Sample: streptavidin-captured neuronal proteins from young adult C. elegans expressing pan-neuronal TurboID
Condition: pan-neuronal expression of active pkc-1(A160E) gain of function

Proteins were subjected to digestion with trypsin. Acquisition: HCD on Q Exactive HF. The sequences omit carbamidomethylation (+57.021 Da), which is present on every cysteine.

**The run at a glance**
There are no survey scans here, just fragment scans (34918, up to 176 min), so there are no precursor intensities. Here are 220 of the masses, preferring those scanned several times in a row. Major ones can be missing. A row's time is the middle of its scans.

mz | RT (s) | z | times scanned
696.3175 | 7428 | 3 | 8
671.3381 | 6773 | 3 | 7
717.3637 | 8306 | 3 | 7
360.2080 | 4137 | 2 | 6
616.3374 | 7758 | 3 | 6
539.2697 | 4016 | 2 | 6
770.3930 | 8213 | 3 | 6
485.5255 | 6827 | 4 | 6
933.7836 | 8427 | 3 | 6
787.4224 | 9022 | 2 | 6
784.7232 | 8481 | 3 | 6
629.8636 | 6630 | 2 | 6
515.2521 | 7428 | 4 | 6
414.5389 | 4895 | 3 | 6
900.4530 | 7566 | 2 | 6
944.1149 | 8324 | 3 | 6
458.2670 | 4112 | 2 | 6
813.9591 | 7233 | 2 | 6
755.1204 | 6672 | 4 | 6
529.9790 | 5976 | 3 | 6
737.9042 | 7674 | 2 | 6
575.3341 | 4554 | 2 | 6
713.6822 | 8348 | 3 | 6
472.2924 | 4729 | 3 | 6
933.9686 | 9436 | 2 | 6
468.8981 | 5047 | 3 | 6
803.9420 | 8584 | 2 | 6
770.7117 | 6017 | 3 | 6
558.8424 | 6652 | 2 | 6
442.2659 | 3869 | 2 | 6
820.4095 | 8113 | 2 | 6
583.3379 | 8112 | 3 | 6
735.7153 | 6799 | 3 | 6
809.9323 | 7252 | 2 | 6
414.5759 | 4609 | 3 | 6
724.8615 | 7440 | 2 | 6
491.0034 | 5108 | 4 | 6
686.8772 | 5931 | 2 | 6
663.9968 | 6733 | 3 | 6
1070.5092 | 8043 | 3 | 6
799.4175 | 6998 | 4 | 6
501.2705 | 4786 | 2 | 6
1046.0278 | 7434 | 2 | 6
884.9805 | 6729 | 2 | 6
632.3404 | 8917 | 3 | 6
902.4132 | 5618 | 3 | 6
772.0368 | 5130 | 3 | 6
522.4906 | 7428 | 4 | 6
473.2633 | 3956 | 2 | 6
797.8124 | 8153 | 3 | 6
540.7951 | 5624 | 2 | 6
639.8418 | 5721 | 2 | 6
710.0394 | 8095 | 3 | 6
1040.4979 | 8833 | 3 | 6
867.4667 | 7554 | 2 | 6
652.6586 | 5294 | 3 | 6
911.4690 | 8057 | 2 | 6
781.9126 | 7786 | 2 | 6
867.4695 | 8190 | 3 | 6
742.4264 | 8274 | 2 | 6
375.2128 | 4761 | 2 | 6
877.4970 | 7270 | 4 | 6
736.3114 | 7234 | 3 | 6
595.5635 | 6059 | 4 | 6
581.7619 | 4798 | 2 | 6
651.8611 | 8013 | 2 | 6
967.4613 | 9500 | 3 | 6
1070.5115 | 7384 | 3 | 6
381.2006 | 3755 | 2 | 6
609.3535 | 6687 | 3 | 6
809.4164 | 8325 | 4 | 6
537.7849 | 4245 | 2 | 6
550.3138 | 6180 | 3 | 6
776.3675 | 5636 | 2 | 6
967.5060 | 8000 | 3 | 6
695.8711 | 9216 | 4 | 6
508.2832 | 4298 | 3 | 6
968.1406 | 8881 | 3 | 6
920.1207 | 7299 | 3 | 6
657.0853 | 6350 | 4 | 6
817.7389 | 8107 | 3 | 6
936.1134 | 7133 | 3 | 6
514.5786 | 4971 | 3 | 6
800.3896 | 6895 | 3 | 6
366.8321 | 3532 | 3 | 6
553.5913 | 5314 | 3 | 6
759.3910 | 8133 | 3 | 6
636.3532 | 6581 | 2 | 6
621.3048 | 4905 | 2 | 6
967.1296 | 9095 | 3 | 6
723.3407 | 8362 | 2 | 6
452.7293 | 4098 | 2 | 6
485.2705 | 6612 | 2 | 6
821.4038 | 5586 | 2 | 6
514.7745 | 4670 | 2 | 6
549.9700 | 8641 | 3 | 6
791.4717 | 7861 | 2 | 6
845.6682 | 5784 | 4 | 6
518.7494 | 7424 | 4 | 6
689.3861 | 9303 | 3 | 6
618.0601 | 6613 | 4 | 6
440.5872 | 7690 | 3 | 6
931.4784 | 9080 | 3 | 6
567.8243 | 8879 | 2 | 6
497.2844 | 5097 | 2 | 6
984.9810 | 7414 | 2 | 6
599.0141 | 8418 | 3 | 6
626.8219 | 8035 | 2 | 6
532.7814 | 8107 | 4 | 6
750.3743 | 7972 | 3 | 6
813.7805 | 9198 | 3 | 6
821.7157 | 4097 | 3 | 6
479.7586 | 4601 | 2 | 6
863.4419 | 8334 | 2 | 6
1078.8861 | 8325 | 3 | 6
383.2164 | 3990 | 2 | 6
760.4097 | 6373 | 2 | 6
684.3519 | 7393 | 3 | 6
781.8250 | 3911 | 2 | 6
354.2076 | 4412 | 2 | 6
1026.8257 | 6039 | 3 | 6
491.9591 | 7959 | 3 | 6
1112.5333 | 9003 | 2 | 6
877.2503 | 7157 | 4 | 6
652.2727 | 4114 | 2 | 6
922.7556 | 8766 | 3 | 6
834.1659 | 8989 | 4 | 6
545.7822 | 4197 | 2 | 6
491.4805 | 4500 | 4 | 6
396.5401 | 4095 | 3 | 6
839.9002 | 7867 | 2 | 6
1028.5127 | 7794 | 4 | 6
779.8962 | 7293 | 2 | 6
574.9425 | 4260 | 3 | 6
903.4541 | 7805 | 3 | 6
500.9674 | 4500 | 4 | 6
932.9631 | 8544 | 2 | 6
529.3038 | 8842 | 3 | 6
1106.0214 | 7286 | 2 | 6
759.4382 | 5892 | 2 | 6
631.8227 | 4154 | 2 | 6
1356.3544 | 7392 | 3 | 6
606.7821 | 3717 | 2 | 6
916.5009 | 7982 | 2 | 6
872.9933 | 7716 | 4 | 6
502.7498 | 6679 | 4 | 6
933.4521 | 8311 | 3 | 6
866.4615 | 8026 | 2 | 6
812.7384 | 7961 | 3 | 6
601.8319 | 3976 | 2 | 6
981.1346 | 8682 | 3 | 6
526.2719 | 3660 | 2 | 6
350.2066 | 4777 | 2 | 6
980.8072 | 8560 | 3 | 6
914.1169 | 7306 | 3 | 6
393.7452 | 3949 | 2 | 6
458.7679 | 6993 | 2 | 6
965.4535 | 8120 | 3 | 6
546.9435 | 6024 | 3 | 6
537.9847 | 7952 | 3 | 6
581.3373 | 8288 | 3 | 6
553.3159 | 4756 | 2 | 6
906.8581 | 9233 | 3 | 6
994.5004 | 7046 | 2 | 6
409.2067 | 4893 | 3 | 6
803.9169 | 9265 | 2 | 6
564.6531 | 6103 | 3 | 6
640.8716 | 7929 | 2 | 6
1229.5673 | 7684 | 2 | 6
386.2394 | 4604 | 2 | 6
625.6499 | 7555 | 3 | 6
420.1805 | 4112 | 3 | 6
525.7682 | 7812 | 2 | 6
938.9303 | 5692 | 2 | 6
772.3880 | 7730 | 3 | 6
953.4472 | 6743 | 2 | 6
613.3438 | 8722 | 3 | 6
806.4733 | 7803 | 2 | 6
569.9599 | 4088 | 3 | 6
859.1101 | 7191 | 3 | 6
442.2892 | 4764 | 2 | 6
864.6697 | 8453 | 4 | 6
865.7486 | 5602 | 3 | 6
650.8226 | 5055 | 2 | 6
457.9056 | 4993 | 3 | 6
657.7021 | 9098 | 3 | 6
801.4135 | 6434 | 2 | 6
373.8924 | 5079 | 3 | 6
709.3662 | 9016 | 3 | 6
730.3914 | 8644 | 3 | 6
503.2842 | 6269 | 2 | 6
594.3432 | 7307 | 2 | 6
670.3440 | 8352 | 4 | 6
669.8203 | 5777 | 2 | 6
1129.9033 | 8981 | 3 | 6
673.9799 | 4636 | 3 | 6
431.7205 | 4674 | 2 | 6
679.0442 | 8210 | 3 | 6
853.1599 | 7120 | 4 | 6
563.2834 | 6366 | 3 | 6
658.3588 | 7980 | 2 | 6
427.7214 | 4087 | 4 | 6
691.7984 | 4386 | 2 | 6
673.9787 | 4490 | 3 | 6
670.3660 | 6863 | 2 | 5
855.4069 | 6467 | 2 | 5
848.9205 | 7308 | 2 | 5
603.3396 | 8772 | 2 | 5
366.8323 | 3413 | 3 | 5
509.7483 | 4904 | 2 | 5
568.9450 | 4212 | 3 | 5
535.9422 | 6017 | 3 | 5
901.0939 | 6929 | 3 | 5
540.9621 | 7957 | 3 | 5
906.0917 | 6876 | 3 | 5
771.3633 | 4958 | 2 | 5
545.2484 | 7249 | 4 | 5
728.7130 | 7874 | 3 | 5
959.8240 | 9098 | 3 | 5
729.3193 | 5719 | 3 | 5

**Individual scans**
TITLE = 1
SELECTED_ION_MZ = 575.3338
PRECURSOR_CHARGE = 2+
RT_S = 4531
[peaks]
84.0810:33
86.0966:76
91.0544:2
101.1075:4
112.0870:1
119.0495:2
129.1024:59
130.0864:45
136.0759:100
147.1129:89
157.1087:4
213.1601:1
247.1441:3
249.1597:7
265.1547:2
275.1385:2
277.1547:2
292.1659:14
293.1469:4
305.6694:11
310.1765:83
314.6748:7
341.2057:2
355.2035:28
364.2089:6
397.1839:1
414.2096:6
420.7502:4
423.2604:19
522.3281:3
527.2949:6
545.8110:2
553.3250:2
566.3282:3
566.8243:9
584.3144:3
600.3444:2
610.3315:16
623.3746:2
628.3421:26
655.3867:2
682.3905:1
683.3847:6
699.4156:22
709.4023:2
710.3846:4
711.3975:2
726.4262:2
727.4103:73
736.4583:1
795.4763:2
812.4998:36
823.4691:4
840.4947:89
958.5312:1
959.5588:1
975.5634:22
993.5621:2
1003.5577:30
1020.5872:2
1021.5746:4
Explained peaks: y(1)+ +K = 147.1129, y(2)+ +Y = 310.1765, y(3)+ +L = 423.2604, y(4)+ +V = 522.3281, y(5)+ +T = 623.3746, y(6)+ +I = 736.4583, y(9)+ +AGE = 993.5621, b(4)+ = 414.2096, b(5)+ +I = 527.2949, b(6)+ +T = 628.3421, b(6)++ = 314.6748, b(7)+ +V = 727.4103, b(7)++ = 364.2089, b(8)+ +L = 840.4947, b(8)++ = 420.7502, b(9)+ +Y = 1003.5577, y(1)-H2O+ = 129.1024, y(1)-NH3+ = 130.0864, y(2)-H2O+ = 292.1659, y(2)-NH3+ = 293.1469, b(4)-NH3+ = 397.1839, b(6)-H2O+ = 610.3315, b(6)-H2O++ = 305.6694, b(7)-H2O+ = 709.4023, b(7)-NH3+ = 710.3846, b(7)-H2O++ = 355.2035, b(8)-NH3+ = 823.4691, a(6)+ = 600.3444, a(7)+ = 699.4156, a(8)+ = 812.4998, a(9)+ = 975.5634, parent-H2O++ = 566.3282, parent-NH3++ = 566.8243, int VL = 213.1601, int LY-CO = 249.1597, int LY = 277.1547, immonium K-NH3 = 84.0810, immonium L/I = 86.0966, immonium K = 101.1075, immonium R-NH3 = 112.0870, immonium Y = 136.0759
Ranked matches:
1. RAGEITVLYK [near certain, 99%]
From: Propionyl-CoA carboxylase alpha chain, mitochondrial (pcca-1, Q19842)

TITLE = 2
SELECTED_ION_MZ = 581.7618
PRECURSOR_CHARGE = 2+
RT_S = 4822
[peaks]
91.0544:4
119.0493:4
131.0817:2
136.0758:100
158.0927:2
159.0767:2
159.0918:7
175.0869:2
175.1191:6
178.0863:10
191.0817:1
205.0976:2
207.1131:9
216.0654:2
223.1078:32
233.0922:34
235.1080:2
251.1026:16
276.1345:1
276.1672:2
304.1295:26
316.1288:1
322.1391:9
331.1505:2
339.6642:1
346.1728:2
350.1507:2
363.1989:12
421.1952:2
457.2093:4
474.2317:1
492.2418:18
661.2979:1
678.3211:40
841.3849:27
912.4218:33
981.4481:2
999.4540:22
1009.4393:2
Explained peaks: y(1)+ +R = 175.1191, y(2)+ +T = 276.1672, y(3)+ +S = 363.1989, y(4)+ +E = 492.2418, y(5)+ +W = 678.3211, y(5)++ = 339.6642, y(6)+ +Y = 841.3849, y(6)++ = 421.1952, y(7)+ +A = 912.4218, y(8)+ +S = 999.4540, b(2)+ +YS = 251.1026, b(3)+ +A = 322.1391, y(1)-NH3+ = 158.0927, y(3)-NH3+ = 346.1728, y(4)-H2O+ = 474.2317, y(5)-NH3+ = 661.2979, y(5)-NH3++ = 331.1505, y(8)-H2O+ = 981.4481, b(2)-H2O+ = 233.0922, b(3)-H2O+ = 304.1295, a(2)+ = 223.1078, int SA-CO = 131.0817, int SA = 159.0767, int AY-CO = 207.1131, int AY = 235.1080, int WE = 316.1288, int YW = 350.1507, immonium Y = 136.0758, immonium W = 159.0918
Ranked matches:
1. YSAYWESTR [near certain, 99%]
From: Pyruvate carboxylase 1 (pyc-1, O17732)

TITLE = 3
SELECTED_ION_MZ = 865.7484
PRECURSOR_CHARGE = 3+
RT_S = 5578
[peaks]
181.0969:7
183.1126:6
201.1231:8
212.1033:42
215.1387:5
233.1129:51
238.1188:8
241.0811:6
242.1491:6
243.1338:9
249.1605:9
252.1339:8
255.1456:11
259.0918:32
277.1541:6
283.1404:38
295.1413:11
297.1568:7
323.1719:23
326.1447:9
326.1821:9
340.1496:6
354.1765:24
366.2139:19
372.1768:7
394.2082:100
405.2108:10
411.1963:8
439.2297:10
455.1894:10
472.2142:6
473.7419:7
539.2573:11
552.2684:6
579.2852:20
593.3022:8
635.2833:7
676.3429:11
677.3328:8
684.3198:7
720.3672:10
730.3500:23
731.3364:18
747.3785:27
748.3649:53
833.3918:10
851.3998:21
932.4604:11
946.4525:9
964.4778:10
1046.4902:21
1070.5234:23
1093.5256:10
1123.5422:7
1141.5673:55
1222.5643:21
Explained peaks: y(2)+ +VD = 233.1129, b(2)+ +LY = 277.1541, b(3)+ +Q = 405.2108, b(7)+ = 677.3328, b(8)+ +A = 748.3649, b(12)+ = 1070.5234, b(13)+ +A = 1141.5673, b(8)-H2O+ = 730.3500, b(8)-NH3+ = 731.3364, b(13)-H2O+ = 1123.5422, a(2)+ = 249.1605, a(8)+ = 720.3672, int PGG = 212.1033, int PPG = 252.1339, int GGAP = 283.1404, int PGAA = 297.1568, int GAPP = 323.1719, int PGGAA = 354.1765, int IEE = 372.1768, int PPGAA = 394.2082, int PGGAAG = 411.1963
Ranked matches:
1. LYQSAGGAPPGAAPGGAAGGAGGPTIEEVD [toss-up, 60%]
From: Heat shock protein hsp-1 (hsp-1, P09446), if the peptide is right

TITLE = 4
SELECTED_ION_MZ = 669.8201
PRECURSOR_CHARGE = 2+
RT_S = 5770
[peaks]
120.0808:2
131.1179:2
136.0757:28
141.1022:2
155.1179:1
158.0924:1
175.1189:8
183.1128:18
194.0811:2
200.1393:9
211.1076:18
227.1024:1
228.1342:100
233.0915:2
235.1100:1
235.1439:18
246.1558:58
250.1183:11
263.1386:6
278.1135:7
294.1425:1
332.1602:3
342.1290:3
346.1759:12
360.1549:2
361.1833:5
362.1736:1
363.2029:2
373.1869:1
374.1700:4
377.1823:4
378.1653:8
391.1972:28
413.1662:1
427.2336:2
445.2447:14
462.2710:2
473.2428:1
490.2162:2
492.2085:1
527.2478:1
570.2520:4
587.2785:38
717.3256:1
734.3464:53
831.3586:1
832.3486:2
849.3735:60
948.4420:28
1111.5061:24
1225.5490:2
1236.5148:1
Explained peaks: y(1)+ +R = 175.1189, y(2)+ +A = 246.1558, y(3)+ +D = 361.1833, y(5)+ +PE = 587.2785, y(5)++ = 294.1425, y(6)+ +F = 734.3464, y(7)+ +D = 849.3735, y(8)+ +V = 948.4420, y(9)+ +Y = 1111.5061, y(10)+ +N = 1225.5490, b(2)+ +LN = 228.1342, b(3)+ +Y = 391.1972, y(1)-NH3+ = 158.0924, y(5)-NH3+ = 570.2520, y(6)-NH3+ = 717.3256, y(7)-H2O+ = 831.3586, y(7)-NH3+ = 832.3486, b(2)-NH3+ = 211.1076, b(3)-H2O+ = 373.1869, b(3)-NH3+ = 374.1700, b(4)-NH3+ = 473.2428, a(2)+ = 200.1393, a(3)+ = 363.2029, int PE = 227.1024, int YV-CO = 235.1439, int NY-CO = 250.1183, int YV = 263.1386, int NY = 278.1135, int PED = 342.1290, int DFP = 360.1549, int VDF = 362.1736, int NYV = 377.1823, int YVD = 378.1653, int PEDA = 413.1662, int NYVD = 492.2085, immonium F = 120.0808, immonium Y = 136.0757
Ranked matches:
1. LNYVDFPEDAR [near certain, 99%]
From: Methylcrotonoyl-CoA carboxylase subunit alpha, mitochondrial (mccc-1, O45430)

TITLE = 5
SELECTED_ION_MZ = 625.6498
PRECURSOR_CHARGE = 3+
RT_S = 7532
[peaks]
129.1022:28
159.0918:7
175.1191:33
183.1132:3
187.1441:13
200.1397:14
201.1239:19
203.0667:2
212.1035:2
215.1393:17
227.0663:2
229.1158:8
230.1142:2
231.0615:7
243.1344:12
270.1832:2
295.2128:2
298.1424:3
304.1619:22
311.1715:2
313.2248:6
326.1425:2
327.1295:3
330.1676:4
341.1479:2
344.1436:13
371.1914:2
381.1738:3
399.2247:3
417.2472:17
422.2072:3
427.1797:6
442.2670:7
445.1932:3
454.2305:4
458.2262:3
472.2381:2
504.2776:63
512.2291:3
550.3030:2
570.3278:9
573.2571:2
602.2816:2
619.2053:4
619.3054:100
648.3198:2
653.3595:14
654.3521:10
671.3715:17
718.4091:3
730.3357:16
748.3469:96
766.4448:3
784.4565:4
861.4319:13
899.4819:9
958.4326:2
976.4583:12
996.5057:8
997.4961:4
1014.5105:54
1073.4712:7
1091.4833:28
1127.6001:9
Explained peaks: y(1)+ +R = 175.1191, y(2)+ +E = 304.1619, y(3)+ +L = 417.2472, y(4)+ +S = 504.2776, y(5)+ +D = 619.3054, y(6)+ +E = 748.3469, y(7)+ +L = 861.4319, y(8)+ +D = 976.4583, y(9)+ +D = 1091.4833, b(2)+ +AK = 200.1397, b(3)+ +L = 313.2248, b(4)+ +E = 442.2670, b(5)+ +Q = 570.3278, b(6)+ +T = 671.3715, b(7)+ +L = 784.4565, b(8)+ +D = 899.4819, b(9)+ +D = 1014.5105, b(10)+ +L = 1127.6001, y(5)-NH3+ = 602.2816, y(6)-H2O+ = 730.3357, y(9)-H2O+ = 1073.4712, b(2)-NH3+ = 183.1132, b(3)-H2O+ = 295.2128, b(6)-H2O+ = 653.3595, b(6)-NH3+ = 654.3521, b(7)-H2O+ = 766.4448, b(9)-H2O+ = 996.5057, int TL-CO = 187.1441, int SL = 201.1239, int DS = 203.0667, int QT-H2O = 212.1035, int TL = 215.1393, int QT = 230.1142, int DD = 231.0615, int LE = 243.1344, int TLD = 330.1676, int LDD = 344.1436, int LEQ = 371.1914, int TLDD = 445.1932, int QTLD = 458.2262, int LEQT = 472.2381
Ranked matches:
1. AKLEQTLDDLEDSLER [near certain, 99%]
From: Myosin-4 (unc-54, P02566)

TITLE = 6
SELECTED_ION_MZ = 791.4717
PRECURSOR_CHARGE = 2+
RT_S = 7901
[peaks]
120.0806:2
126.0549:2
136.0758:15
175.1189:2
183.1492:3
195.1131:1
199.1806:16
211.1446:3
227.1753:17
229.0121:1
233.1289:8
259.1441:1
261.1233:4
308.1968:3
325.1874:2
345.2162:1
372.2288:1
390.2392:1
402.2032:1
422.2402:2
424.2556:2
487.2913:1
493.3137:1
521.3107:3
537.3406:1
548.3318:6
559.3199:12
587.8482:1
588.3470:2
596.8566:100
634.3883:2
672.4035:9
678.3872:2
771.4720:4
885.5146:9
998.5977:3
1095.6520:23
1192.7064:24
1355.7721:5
Explained peaks: y(1)+ +R = 175.1189, y(5)+ = 559.3199, y(6)+ +L = 672.4035, y(7)+ +V = 771.4720, y(8)+ +N = 885.5146, y(9)+ +I = 998.5977, y(10)+ +P = 1095.6520, y(10)++ = 548.3318, y(11)+ +P = 1192.7064, y(11)++ = 596.8566, y(12)+ +Y = 1355.7721, y(12)++ = 678.3872, b(2)+ +LI = 227.1753, b(3)+ +Y = 390.2392, b(4)+ +P = 487.2913, y(11)-H2O++ = 587.8482, y(11)-NH3++ = 588.3470, b(3)-H2O+ = 372.2288, a(2)+ = 199.1806, int PI-CO = 183.1492, int PP = 195.1131, int PI = 211.1446, int YP-CO = 233.1289, int YP = 261.1233, int PPI = 308.1968, int PIN = 325.1874, int PPIN = 422.2402, int PINV = 424.2556, int PPINV = 521.3107, int PINVL = 537.3406, int PPINVL = 634.3883, immonium Y = 136.0758
Ranked matches:
1. LIYPPINVLPSLSR [near certain, 99%]
From: V-type proton ATPase subunit B 1 (vha-12, Q19626)

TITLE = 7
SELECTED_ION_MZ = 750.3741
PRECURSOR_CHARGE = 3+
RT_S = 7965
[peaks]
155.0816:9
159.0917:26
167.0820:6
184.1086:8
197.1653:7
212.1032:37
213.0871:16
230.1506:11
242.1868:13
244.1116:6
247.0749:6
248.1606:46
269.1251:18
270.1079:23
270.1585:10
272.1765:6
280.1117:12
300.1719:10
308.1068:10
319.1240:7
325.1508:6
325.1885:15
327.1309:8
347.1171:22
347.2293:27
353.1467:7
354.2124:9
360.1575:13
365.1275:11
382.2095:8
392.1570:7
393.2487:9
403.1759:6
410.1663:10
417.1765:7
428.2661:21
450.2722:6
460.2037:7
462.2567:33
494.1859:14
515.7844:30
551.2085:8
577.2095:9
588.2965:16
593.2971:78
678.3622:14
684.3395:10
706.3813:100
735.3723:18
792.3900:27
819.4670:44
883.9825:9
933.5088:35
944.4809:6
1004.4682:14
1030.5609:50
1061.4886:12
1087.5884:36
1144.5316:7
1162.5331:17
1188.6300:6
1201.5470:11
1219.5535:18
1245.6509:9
Explained peaks: y(2)+ +TK = 248.1606, y(3)+ +V = 347.2293, y(4)+ +D = 462.2567, y(5)+ +M = 593.2971, y(6)+ +L = 706.3813, y(7)+ +L = 819.4670, y(8)+ +N = 933.5088, y(9)+ +P = 1030.5609, y(9)++ = 515.7844, y(10)+ +G = 1087.5884, y(11)+ +T = 1188.6300, y(12)+ +G = 1245.6509, b(2)+ +KI = 242.1868, b(3)+ +W = 428.2661, b(4)+ +C = 588.2965, b(5)+ +F = 735.3723, b(6)+ +G = 792.3900, b(8)+ +PD = 1004.4682, b(9)+ +G = 1061.4886, b(10)+ +T = 1162.5331, b(11)+ +G = 1219.5535, y(2)-H2O+ = 230.1506, b(10)-H2O+ = 1144.5316, b(11)-H2O+ = 1201.5470, int GP = 155.0816, int PN-CO = 184.1086, int PN = 212.1032, int PD = 213.0871, int MD = 247.0749, int GPN = 269.1251, int GPD = 270.1079, int IW-CO = 272.1765, int CF-CO = 280.1117, int IW = 300.1719, int CF = 308.1068, int WC-CO = 319.1240, int PNL = 325.1885, int GPDG = 327.1309, int WC = 347.1171, int LMD = 360.1575, int CFG = 365.1275, int GPNL = 382.2095, int FGPD = 417.1765, int IWC = 460.2037, int WCF = 494.1859, int WCFG = 551.2085, int PNLLMD = 684.3395, immonium W = 159.0917
Ranked matches:
1. KIWCFGPDGTGPNLLMDVTK [near certain, 99%]
From: Elongation factor 2 (eef-2, P29691)

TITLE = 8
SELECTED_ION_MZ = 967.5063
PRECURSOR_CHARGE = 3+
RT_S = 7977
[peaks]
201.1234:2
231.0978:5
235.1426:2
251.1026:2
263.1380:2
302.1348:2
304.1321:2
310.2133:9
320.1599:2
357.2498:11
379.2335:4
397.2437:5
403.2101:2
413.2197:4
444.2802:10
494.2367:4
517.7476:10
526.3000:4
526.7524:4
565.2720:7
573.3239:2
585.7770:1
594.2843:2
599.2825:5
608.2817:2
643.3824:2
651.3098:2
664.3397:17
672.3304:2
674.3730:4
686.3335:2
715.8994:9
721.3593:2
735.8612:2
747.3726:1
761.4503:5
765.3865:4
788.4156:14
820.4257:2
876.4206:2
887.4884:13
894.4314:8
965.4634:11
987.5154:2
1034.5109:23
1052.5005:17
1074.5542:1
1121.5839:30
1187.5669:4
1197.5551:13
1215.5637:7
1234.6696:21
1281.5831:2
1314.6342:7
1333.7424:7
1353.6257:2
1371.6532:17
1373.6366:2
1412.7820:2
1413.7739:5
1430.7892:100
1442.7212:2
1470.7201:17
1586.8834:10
Explained peaks: y(3)+ +PLK = 357.2498, y(4)+ +S = 444.2802, y(5)+ +E = 573.3239, y(6)+ +T = 674.3730, y(7)+ +N = 788.4156, y(8)+ +V = 887.4884, y(10)+ +SF = 1121.5839, y(11)+ +I = 1234.6696, y(12)+ +V = 1333.7424, y(13)+ +P = 1430.7892, y(13)++ = 715.8994, y(15)+ +GV = 1586.8834, b(4)+ = 494.2367, b(5)+ +A = 565.2720, b(6)+ +V = 664.3397, b(7)+ +T = 765.3865, b(8)+ +E = 894.4314, b(9)+ +A = 965.4634, b(10)+ +S = 1052.5005, b(10)++ = 526.7524, b(11)+ +Y = 1215.5637, b(11)++ = 608.2817, b(12)+ +V = 1314.6342, b(13)+ +G = 1371.6532, b(13)++ = 686.3335, b(14)+ +V = 1470.7201, b(14)++ = 735.8612, y(13)-H2O+ = 1412.7820, y(13)-NH3+ = 1413.7739, b(7)-H2O+ = 747.3726, b(8)-H2O+ = 876.4206, b(10)-H2O++ = 517.7476, b(11)-H2O+ = 1197.5551, b(11)-H2O++ = 599.2825, a(2)+ = 201.1234, a(11)+ = 1187.5669, a(14)+ = 1442.7212, int TE = 231.0978, int YV-CO = 235.1426, int SY = 251.1026, int YV = 263.1380, int TEA = 302.1348, int PVI = 310.2133, int YVG = 320.1599, int PVIS = 397.2437, int PVISFV = 643.3824
Ranked matches:
1. IDHQAVTEASYVGVPVISFVNTESPLK [near certain, 99%]
From: Small ribosomal subunit protein uS2 (rps-0, P46769)

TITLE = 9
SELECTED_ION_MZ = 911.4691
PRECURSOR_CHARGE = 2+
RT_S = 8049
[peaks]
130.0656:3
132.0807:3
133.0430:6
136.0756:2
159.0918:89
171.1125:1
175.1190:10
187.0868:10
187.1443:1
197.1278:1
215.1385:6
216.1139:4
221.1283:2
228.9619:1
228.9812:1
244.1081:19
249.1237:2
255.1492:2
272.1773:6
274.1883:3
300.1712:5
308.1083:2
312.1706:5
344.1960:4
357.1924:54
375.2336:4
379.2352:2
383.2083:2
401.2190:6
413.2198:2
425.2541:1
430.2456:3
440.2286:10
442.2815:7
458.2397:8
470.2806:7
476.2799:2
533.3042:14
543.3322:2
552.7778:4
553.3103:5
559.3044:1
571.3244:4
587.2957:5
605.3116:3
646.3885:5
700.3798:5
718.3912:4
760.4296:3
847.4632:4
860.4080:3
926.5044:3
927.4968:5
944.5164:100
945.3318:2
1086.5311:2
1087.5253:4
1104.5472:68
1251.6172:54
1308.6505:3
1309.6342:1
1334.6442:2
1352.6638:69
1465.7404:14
Explained peaks: y(1)+ +R = 175.1190, y(2)+ +V = 274.1883, y(3)+ +T = 375.2336, y(4)+ +T = 476.2799, y(5)+ +G = 533.3042, y(6)+ +L = 646.3885, y(7)+ +N = 760.4296, y(8)+ +S = 847.4632, y(9)+ +P = 944.5164, y(10)+ +C = 1104.5472, y(10)++ = 552.7778, y(11)+ +F = 1251.6172, y(12)+ +T = 1352.6638, y(13)+ +L = 1465.7404, b(2)+ +LG = 171.1125, b(3)+ +W = 357.1924, b(4)+ +L = 470.2806, b(5)+ +T = 571.3244, b(6)+ +F = 718.3912, y(9)-H2O+ = 926.5044, y(9)-NH3+ = 927.4968, y(10)-H2O+ = 1086.5311, y(10)-NH3+ = 1087.5253, y(12)-H2O+ = 1334.6442, b(5)-H2O+ = 553.3103, b(6)-H2O+ = 700.3798, b(7)-H2O+ = 860.4080, a(4)+ = 442.2815, a(5)+ = 543.3322, int LT-CO = 187.1443, int LT-H2O = 197.1278, int LT = 215.1385, int GW-CO = 216.1139, int TF-CO = 221.1283, int GW = 244.1081, int TF = 249.1237, int WL-CO = 272.1773, int WL = 300.1712, int FC = 308.1083, int WLT-H2O = 383.2083, int WLT = 401.2190, int GWLT = 458.2397, immonium C(cam) = 133.0430, immonium W = 159.0918
Ranked matches:
1. LGWLTFCPSNLGTTVR [near certain, 99%]
From: Probable arginine kinase F46H5.3 (F46H5.3, Q10454)

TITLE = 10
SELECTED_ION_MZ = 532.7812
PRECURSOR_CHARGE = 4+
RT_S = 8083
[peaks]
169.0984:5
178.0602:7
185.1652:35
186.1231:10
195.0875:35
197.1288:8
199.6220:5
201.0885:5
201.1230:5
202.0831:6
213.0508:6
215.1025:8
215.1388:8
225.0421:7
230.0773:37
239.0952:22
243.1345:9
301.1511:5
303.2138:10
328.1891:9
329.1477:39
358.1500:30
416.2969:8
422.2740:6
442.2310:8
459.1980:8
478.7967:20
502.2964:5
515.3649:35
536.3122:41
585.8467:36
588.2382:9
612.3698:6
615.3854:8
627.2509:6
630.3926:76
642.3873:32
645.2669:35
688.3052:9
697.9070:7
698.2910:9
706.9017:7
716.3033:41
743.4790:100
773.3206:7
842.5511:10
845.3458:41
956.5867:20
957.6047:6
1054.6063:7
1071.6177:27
Explained peaks: y(2)+ +RK = 303.2138, y(3)+ +I = 416.2969, y(4)+ +V = 515.3649, y(5)+ +D = 630.3926, y(6)+ +L = 743.4790, y(7)+ +V = 842.5511, y(8)+ +N = 956.5867, y(8)++ = 478.7967, y(9)+ +D = 1071.6177, y(9)++ = 536.3122, y(10)++ +V = 585.8467, y(11)++ +L = 642.3873, y(12)++ +E = 706.9017, b(2)+ +GH = 195.0875, b(3)+ +Y = 358.1500, b(4)+ +T = 459.1980, b(5)+ +E = 588.2382, b(6)+ +G = 645.2669, b(7)+ +A = 716.3033, b(8)+ +E = 845.3458, y(12)-H2O++ = 697.9070, b(6)-H2O+ = 627.2509, b(7)-H2O+ = 698.2910, a(7)+ = 688.3052, int AE = 201.0885, int DN-CO = 202.0831, int VD = 215.1025, int EL-CO = 215.1388, int DN = 230.0773, int EL = 243.1345, int LVD = 328.1891, int VDN = 329.1477, int LVDN = 442.2310
Ranked matches:
1. GHYTEGAELVDNVLDVIRK [near certain, 99%]
From: Tubulin beta-2 chain (tbb-2, P52275)

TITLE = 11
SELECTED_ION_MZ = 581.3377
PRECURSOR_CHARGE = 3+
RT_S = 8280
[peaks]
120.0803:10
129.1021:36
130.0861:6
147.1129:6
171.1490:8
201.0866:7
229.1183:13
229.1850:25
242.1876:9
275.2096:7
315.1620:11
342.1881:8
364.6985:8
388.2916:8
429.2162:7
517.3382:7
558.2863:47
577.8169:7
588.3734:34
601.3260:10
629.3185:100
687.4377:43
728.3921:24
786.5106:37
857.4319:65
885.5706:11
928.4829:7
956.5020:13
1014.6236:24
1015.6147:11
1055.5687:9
Explained peaks: y(1)+ +K = 147.1129, y(2)+ +K = 275.2096, y(3)+ +L = 388.2916, y(4)+ +E = 517.3382, y(5)+ +A = 588.3734, y(6)+ +V = 687.4377, y(7)+ +V = 786.5106, y(8)+ +V = 885.5706, y(9)+ +E = 1014.6236, b(5)+ = 558.2863, b(6)+ +A = 629.3185, b(6)++ = 315.1620, b(7)+ +V = 728.3921, b(7)++ = 364.6985, b(8)+ +E = 857.4319, b(8)++ = 429.2162, b(9)+ +V = 956.5020, b(10)+ +V = 1055.5687, b(11)++ +V = 577.8169, y(1)-H2O+ = 129.1021, y(1)-NH3+ = 130.0861, a(6)+ = 601.3260, int AE = 201.0866, int VE = 229.1183, int LK = 242.1876
Ranked matches:
1. RGVMNAVEVVVAELKK [near certain, 99%]
From: Chaperonin homolog Hsp-60, mitochondrial (hsp-60, P50140)

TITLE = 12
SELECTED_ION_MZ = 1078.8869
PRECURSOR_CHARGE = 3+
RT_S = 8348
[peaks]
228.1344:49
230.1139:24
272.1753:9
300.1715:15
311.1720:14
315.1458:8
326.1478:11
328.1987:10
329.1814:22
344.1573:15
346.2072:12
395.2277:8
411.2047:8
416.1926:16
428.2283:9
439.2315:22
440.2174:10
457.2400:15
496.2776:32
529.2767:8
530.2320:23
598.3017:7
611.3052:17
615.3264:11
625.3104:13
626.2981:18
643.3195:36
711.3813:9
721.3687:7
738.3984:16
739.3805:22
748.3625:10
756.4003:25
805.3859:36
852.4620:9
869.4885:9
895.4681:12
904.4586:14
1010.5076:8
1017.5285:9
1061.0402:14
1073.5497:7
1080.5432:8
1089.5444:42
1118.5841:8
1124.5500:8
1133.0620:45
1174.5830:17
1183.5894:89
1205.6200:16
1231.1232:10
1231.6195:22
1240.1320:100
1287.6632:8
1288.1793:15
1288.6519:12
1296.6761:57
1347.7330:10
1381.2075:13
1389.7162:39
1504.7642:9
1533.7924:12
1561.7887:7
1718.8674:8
Explained peaks: y(3)+ +FTK = 395.2277, y(4)+ +T = 496.2776, y(5)+ +D = 611.3052, y(6)+ +H = 748.3625, y(7)+ +G = 805.3859, y(8)+ +V = 904.4586, y(9)+ +L = 1017.5285, y(10)+ +T = 1118.5841, y(11)+ +S = 1205.6200, y(12)+ +K[+14.0157] = 1347.7330, y(13)+ +W = 1533.7924, y(15)+ +NA = 1718.8674, y(16)++ +A = 895.4681, y(18)++ +TE = 1010.5076, y(19)++ +T = 1061.0402, y(20)++ +G = 1089.5444, y(21)++ +S = 1133.0620, y(22)++ +T = 1183.5894, y(23)++ +L = 1240.1320, y(24)++ +L = 1296.6761, y(25)++ +W = 1389.7162, b(2)+ +IN = 228.1344, b(3)+ +T = 329.1814, b(4)+ +Q = 457.2400, b(5)+ +W = 643.3195, b(6)+ +L = 756.4003, b(7)+ +L = 869.4885, y(20)-H2O++ = 1080.5432, y(21)-NH3++ = 1124.5500, y(22)-H2O++ = 1174.5830, y(23)-H2O++ = 1231.1232, y(23)-NH3++ = 1231.6195, y(24)-H2O++ = 1287.6632, y(25)-NH3++ = 1381.2075, b(3)-H2O+ = 311.1720, b(4)-H2O+ = 439.2315, b(4)-NH3+ = 440.2174, b(5)-H2O+ = 625.3104, b(5)-NH3+ = 626.2981, b(6)-H2O+ = 738.3984, b(6)-NH3+ = 739.3805, b(7)-NH3+ = 852.4620, a(5)+ = 615.3264, int TQ = 230.1139, int WL-CO = 272.1753, int WL = 300.1715, int QW = 315.1458, int NTQ-H2O = 326.1478, int NTQ = 344.1573, int TQW = 416.1926, int QWL = 428.2283, int TQWL = 529.2767, int NTQW = 530.2320
Ranked matches:
1. INTQWLLTSGTTEANAWK[+14.0157]STLVGHDTFTK [very likely, 90%]
From: Streptavidin (P22629, Streptomyces avidinii), a common contaminant

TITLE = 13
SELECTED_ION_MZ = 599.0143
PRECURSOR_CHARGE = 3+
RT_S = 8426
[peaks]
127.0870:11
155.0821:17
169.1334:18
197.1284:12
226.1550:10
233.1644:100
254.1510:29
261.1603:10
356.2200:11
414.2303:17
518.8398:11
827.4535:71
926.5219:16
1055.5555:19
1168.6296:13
Explained peaks: y(7)+ = 827.4535, y(7)++ = 414.2303, y(8)+ +V = 926.5219, y(9)+ +E = 1055.5555, b(2)+ +FL = 261.1603, a(2)+ = 233.1644, int GP-CO = 127.0870, int GP = 155.0821, int PV-CO = 169.1334, int PV = 197.1284, int GPV = 254.1510, int ILE = 356.2200
Ranked matches:
1. FLGPVILEVPHFASLR [very likely, 90%]
From: AO13 ankyrin (unc-44, Q17343)

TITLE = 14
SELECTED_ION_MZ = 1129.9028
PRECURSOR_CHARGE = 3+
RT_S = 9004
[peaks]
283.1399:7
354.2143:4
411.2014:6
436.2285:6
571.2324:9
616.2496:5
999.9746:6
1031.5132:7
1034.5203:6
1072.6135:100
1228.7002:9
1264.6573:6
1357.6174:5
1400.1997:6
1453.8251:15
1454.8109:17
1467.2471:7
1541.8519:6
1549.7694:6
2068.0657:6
Explained peaks: y(4)+ = 436.2285, y(10)+ = 1072.6135, y(12)+ +GV = 1228.7002, y(14)+ +PQ = 1453.8251, y(19)+ = 2068.0657, y(19)++ = 1034.5203, y(23)++ = 1264.6573, y(28)++ = 1549.7694, y(25)-NH3++ = 1400.1997, int PAN = 283.1399
Ranked matches:
1. FAAPANQCPIIHPDWESPQGVPIEAIIFGGR [toss-up, 60%]
From: Phosphoenolpyruvate carboxykinase [GTP] (pck-2, O02286), if the peptide is right

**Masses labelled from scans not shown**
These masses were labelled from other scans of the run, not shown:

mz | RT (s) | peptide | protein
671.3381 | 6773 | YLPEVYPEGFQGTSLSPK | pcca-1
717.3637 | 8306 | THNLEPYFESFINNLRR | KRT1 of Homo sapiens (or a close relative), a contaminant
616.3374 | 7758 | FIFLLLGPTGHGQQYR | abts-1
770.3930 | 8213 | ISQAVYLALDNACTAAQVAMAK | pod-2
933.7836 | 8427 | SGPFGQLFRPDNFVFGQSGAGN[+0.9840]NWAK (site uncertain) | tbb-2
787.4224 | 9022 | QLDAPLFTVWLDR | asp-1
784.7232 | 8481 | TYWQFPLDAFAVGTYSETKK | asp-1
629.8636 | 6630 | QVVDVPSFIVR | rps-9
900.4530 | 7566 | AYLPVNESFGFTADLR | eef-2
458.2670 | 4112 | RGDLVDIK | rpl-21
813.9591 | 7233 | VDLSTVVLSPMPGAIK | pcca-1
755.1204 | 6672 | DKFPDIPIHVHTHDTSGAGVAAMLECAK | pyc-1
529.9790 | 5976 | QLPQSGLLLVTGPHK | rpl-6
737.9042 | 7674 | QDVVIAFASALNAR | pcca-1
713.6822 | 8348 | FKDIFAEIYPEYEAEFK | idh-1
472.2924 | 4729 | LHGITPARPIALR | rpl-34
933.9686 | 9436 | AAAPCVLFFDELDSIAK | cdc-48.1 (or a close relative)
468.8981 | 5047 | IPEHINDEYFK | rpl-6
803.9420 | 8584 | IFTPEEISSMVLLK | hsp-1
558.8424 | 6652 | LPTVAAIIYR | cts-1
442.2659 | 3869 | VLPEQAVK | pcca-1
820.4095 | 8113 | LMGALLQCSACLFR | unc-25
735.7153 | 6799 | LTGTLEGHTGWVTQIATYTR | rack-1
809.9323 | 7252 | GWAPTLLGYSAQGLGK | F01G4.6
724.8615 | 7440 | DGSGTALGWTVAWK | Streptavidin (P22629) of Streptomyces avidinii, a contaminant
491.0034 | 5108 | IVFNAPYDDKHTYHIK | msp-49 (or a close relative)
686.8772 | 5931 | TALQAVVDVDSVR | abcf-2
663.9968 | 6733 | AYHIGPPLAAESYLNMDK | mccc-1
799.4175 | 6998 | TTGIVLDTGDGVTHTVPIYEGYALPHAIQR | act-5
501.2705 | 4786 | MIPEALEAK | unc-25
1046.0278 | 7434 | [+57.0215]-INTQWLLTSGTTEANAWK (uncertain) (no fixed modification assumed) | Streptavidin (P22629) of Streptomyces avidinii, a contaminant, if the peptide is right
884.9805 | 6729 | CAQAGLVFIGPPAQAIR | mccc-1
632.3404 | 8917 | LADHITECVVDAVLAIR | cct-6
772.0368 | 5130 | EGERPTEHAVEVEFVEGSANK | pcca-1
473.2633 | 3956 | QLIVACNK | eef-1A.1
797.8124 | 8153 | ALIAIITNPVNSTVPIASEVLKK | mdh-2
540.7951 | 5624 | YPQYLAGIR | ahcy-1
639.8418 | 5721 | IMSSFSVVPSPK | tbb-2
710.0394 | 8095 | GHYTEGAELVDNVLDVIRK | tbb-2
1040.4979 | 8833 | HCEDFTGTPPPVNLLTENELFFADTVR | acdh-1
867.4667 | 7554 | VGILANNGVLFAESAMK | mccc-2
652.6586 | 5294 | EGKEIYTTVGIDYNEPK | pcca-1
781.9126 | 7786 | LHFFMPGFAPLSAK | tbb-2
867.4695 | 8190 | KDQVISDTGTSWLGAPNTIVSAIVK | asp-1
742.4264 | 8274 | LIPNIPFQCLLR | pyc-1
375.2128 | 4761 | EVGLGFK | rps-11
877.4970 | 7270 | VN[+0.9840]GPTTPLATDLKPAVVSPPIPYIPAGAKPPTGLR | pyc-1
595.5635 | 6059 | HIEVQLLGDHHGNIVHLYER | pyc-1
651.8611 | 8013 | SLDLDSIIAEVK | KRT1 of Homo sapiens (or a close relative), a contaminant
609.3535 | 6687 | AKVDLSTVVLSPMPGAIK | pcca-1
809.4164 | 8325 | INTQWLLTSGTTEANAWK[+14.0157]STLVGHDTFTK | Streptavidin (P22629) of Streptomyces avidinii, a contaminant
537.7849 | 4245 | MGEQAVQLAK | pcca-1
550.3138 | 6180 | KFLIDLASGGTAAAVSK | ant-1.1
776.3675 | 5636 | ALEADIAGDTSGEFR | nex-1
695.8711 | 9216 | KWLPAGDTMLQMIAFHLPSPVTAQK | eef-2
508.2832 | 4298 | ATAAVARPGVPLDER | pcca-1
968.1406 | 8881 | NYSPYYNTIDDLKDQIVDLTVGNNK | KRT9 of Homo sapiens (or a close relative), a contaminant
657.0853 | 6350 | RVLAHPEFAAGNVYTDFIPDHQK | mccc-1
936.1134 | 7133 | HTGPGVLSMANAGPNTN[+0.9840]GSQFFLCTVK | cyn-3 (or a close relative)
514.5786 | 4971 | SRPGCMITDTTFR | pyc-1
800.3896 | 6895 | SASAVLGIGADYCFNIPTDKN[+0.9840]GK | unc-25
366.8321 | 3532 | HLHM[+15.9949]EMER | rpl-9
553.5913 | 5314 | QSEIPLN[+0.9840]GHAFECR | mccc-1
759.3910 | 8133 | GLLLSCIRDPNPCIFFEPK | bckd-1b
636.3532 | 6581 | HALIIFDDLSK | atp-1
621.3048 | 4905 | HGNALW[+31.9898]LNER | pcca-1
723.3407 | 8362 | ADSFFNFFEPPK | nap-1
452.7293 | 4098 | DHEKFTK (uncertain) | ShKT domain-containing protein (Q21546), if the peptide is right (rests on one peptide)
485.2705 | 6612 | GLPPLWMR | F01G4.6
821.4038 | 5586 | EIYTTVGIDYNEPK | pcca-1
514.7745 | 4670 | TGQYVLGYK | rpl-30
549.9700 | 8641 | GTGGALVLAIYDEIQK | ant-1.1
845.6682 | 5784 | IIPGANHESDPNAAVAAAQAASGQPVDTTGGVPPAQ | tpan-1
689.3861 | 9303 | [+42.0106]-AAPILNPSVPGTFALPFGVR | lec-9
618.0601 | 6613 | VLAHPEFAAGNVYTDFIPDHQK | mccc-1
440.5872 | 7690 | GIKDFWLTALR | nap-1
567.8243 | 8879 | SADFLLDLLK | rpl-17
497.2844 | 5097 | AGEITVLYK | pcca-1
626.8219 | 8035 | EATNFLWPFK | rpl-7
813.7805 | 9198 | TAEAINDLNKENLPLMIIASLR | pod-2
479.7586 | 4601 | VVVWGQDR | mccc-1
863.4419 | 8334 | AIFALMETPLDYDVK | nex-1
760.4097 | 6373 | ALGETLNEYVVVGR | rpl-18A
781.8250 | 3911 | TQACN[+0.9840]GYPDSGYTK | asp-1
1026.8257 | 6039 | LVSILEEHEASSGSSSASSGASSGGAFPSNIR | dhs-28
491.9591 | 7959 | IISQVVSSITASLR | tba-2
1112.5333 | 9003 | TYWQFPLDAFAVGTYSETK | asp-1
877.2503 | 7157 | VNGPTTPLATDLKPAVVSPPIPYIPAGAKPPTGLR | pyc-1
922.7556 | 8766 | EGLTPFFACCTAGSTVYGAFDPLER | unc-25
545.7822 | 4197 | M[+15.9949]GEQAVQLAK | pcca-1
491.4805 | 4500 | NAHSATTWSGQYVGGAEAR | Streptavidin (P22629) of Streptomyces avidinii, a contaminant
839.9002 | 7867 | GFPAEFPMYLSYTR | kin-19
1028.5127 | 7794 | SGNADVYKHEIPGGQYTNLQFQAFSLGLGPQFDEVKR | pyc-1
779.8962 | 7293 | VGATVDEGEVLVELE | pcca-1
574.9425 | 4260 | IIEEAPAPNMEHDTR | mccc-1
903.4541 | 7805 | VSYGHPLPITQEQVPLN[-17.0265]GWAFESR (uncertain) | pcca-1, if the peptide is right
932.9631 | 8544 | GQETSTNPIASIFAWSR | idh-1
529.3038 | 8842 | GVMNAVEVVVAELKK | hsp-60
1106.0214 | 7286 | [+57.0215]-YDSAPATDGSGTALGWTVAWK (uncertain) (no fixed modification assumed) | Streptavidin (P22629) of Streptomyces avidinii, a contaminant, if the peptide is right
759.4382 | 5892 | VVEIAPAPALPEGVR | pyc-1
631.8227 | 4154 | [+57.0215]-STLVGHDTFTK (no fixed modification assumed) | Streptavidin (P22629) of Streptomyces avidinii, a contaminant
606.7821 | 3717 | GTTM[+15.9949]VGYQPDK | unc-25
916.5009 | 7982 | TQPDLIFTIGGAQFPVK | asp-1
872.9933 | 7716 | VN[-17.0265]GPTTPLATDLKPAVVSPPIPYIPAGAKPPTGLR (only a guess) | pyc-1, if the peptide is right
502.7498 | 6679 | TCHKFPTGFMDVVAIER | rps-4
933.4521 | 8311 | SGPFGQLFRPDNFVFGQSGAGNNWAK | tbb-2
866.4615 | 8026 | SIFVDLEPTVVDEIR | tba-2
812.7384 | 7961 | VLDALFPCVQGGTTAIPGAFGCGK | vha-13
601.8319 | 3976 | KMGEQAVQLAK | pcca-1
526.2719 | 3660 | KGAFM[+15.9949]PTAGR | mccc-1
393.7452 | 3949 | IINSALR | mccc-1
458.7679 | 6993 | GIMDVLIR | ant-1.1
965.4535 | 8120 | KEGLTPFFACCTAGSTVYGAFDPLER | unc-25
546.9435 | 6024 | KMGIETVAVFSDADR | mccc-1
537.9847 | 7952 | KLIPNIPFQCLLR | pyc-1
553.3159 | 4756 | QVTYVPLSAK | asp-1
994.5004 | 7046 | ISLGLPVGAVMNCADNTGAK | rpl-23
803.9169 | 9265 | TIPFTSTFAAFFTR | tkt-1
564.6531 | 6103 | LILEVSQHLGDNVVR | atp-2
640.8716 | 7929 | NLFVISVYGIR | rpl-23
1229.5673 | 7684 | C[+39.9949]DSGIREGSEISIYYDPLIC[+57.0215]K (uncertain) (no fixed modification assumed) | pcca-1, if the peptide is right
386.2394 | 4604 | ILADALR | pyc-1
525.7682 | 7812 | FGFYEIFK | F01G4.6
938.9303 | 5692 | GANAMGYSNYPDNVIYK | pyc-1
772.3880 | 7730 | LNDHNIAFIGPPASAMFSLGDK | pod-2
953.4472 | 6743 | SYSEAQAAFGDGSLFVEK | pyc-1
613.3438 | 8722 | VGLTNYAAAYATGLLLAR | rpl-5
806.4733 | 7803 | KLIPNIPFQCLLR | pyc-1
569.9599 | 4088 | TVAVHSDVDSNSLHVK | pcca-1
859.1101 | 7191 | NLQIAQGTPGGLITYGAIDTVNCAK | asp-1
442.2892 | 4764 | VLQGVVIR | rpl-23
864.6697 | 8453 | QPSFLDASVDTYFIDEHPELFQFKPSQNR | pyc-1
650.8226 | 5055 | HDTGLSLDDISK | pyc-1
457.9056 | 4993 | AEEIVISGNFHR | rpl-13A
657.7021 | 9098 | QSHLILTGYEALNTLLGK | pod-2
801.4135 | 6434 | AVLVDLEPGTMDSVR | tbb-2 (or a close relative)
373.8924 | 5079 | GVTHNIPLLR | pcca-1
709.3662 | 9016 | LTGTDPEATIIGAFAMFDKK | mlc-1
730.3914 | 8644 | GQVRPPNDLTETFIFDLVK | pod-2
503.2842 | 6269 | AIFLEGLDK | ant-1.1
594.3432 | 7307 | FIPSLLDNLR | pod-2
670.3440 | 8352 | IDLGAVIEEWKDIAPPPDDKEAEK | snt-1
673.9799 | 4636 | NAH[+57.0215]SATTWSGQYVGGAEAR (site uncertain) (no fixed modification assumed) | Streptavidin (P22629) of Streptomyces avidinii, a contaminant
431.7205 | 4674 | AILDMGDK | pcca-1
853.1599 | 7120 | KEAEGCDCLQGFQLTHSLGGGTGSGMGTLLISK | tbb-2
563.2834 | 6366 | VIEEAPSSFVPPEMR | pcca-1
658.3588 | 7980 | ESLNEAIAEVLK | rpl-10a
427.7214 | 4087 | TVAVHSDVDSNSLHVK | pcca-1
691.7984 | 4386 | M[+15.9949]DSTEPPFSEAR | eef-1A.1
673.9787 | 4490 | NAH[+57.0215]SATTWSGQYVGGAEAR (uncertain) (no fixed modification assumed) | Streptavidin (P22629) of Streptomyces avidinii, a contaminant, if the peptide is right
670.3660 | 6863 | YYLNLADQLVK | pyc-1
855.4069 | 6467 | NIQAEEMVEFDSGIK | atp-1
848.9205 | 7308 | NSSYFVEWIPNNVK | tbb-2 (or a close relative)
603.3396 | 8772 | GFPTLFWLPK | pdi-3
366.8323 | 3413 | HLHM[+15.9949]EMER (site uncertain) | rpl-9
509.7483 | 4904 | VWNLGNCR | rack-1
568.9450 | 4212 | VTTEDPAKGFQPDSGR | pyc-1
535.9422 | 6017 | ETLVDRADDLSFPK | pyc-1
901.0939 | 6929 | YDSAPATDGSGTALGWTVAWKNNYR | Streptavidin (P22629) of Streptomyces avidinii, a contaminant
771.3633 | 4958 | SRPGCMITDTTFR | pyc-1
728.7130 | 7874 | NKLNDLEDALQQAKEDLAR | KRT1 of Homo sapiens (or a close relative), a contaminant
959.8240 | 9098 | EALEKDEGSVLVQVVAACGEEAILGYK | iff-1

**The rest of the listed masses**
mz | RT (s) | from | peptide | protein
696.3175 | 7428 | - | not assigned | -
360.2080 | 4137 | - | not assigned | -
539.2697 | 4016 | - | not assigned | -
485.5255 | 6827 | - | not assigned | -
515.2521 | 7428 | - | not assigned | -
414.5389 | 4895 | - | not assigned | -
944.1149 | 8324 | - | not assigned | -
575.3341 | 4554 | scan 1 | RAGEITVLYK | pcca-1
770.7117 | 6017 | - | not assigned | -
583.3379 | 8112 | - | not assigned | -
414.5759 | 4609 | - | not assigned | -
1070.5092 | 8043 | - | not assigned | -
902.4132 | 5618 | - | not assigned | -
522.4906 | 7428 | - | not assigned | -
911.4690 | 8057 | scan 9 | LGWLTFCPSNLGTTVR | F46H5.3
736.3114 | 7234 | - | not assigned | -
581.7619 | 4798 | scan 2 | YSAYWESTR | pyc-1
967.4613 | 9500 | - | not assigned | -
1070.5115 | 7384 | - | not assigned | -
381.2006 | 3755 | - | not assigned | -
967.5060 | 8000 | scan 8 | IDHQAVTEASYVGVPVISFVNTESPLK | rps-0
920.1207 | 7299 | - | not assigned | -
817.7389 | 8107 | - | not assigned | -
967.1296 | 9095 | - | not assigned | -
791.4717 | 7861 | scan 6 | LIYPPINVLPSLSR | vha-12
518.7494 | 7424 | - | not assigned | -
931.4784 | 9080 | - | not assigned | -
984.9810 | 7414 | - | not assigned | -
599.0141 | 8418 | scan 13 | FLGPVILEVPHFASLR | unc-44
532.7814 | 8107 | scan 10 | GHYTEGAELVDNVLDVIRK | tbb-2
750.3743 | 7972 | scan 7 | KIWCFGPDGTGPNLLMDVTK | eef-2
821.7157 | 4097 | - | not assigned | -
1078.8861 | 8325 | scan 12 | INTQWLLTSGTTEANAWK[+14.0157]STLVGHDTFTK | Streptavidin (P22629) of Streptomyces avidinii, a contaminant
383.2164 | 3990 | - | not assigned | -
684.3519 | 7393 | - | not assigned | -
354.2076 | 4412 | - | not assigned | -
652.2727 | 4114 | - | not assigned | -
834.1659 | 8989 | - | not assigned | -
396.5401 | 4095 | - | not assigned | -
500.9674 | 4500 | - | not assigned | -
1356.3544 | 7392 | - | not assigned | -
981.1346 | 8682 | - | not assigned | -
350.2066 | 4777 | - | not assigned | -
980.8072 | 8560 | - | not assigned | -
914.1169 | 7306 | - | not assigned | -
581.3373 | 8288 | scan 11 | RGVMNAVEVVVAELKK | hsp-60
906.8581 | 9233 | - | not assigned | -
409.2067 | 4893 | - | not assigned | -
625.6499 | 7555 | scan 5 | AKLEQTLDDLEDSLER | unc-54
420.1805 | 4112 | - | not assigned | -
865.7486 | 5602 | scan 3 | LYQSAGGAPPGAAPGGAAGGAGGPTIEEVD (uncertain) | hsp-1, if the peptide is right
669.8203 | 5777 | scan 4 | LNYVDFPEDAR | mccc-1
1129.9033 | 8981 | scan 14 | FAAPANQCPIIHPDWESPQGVPIEAIIFGGR (uncertain) | pck-2, if the peptide is right
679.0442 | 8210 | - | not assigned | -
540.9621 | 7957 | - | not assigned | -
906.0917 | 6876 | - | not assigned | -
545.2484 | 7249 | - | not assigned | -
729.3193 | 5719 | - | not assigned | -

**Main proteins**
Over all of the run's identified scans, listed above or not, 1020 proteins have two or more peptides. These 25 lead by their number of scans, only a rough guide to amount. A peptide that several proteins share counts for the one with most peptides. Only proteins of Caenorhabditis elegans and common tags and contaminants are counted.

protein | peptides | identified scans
Propionyl-CoA carboxylase alpha chain, mitochondrial (pcca-1, Q19842) | 92 | 1190
Streptavidin (P22629, Streptomyces avidinii), a common contaminant | 38 | 1129
Pyruvate carboxylase 1 (pyc-1, O17732) | 95 | 703
Methylcrotonoyl-CoA carboxylase subunit alpha, mitochondrial (mccc-1, O45430) | 56 | 576
Acetyl-CoA carboxylase (pod-2, H2L0M0) | 102 | 314
Elongation factor 1-alpha (eef-1A.1, P53013) | 24 | 215
Tubulin beta-2 chain (tbb-2, P52275) | 36 | 189
Myosin-4 (unc-54, P02566) | 91 | 184
Elongation factor 2 (eef-2, P29691) | 44 | 133
Heat shock protein 90 (hsp-90, Q18688) | 42 | 127
Tubulin alpha-2 chain (tba-2, P34690) | 29 | 119
ATP synthase subunit alpha, mitochondrial (atp-1, Q9XXK1) | 33 | 116
Glutamate decarboxylase 1 (unc-25, G5EDB7) | 25 | 109
Heat shock protein hsp-1 (hsp-1, P09446) | 32 | 108
ADP/ATP translocase (ant-1.1, O45865) | 24 | 97
AO13 ankyrin (unc-44, Q17343) | 70 | 95
Keratin, type II cytoskeletal 1 (KRT1, P04264, Homo sapiens), a common contaminant | 37 | 95
ATP synthase subunit beta, mitochondrial (atp-2, P46561) | 23 | 89
Aspartic protease 1 (asp-1, G5EEI4) | 14 | 78
Actin-1 (act-1, P0DM41) | 22 | 76
Phosphoenolpyruvate carboxykinase [GTP] (pck-2, O02286) | 29 | 71
Plant Late Embryo Abundant (LEA) related (lea-1, H2FLL1) | 40 | 69
Staphylococcal nuclease domain-containing protein 1 (tsn-1, Q19328) | 36 | 68
Small ribosomal subunit protein eS4 (rps-4, Q9N3X2) | 18 | 68
Large ribosomal subunit protein eL6 (rpl-6, P47991) | 16 | 67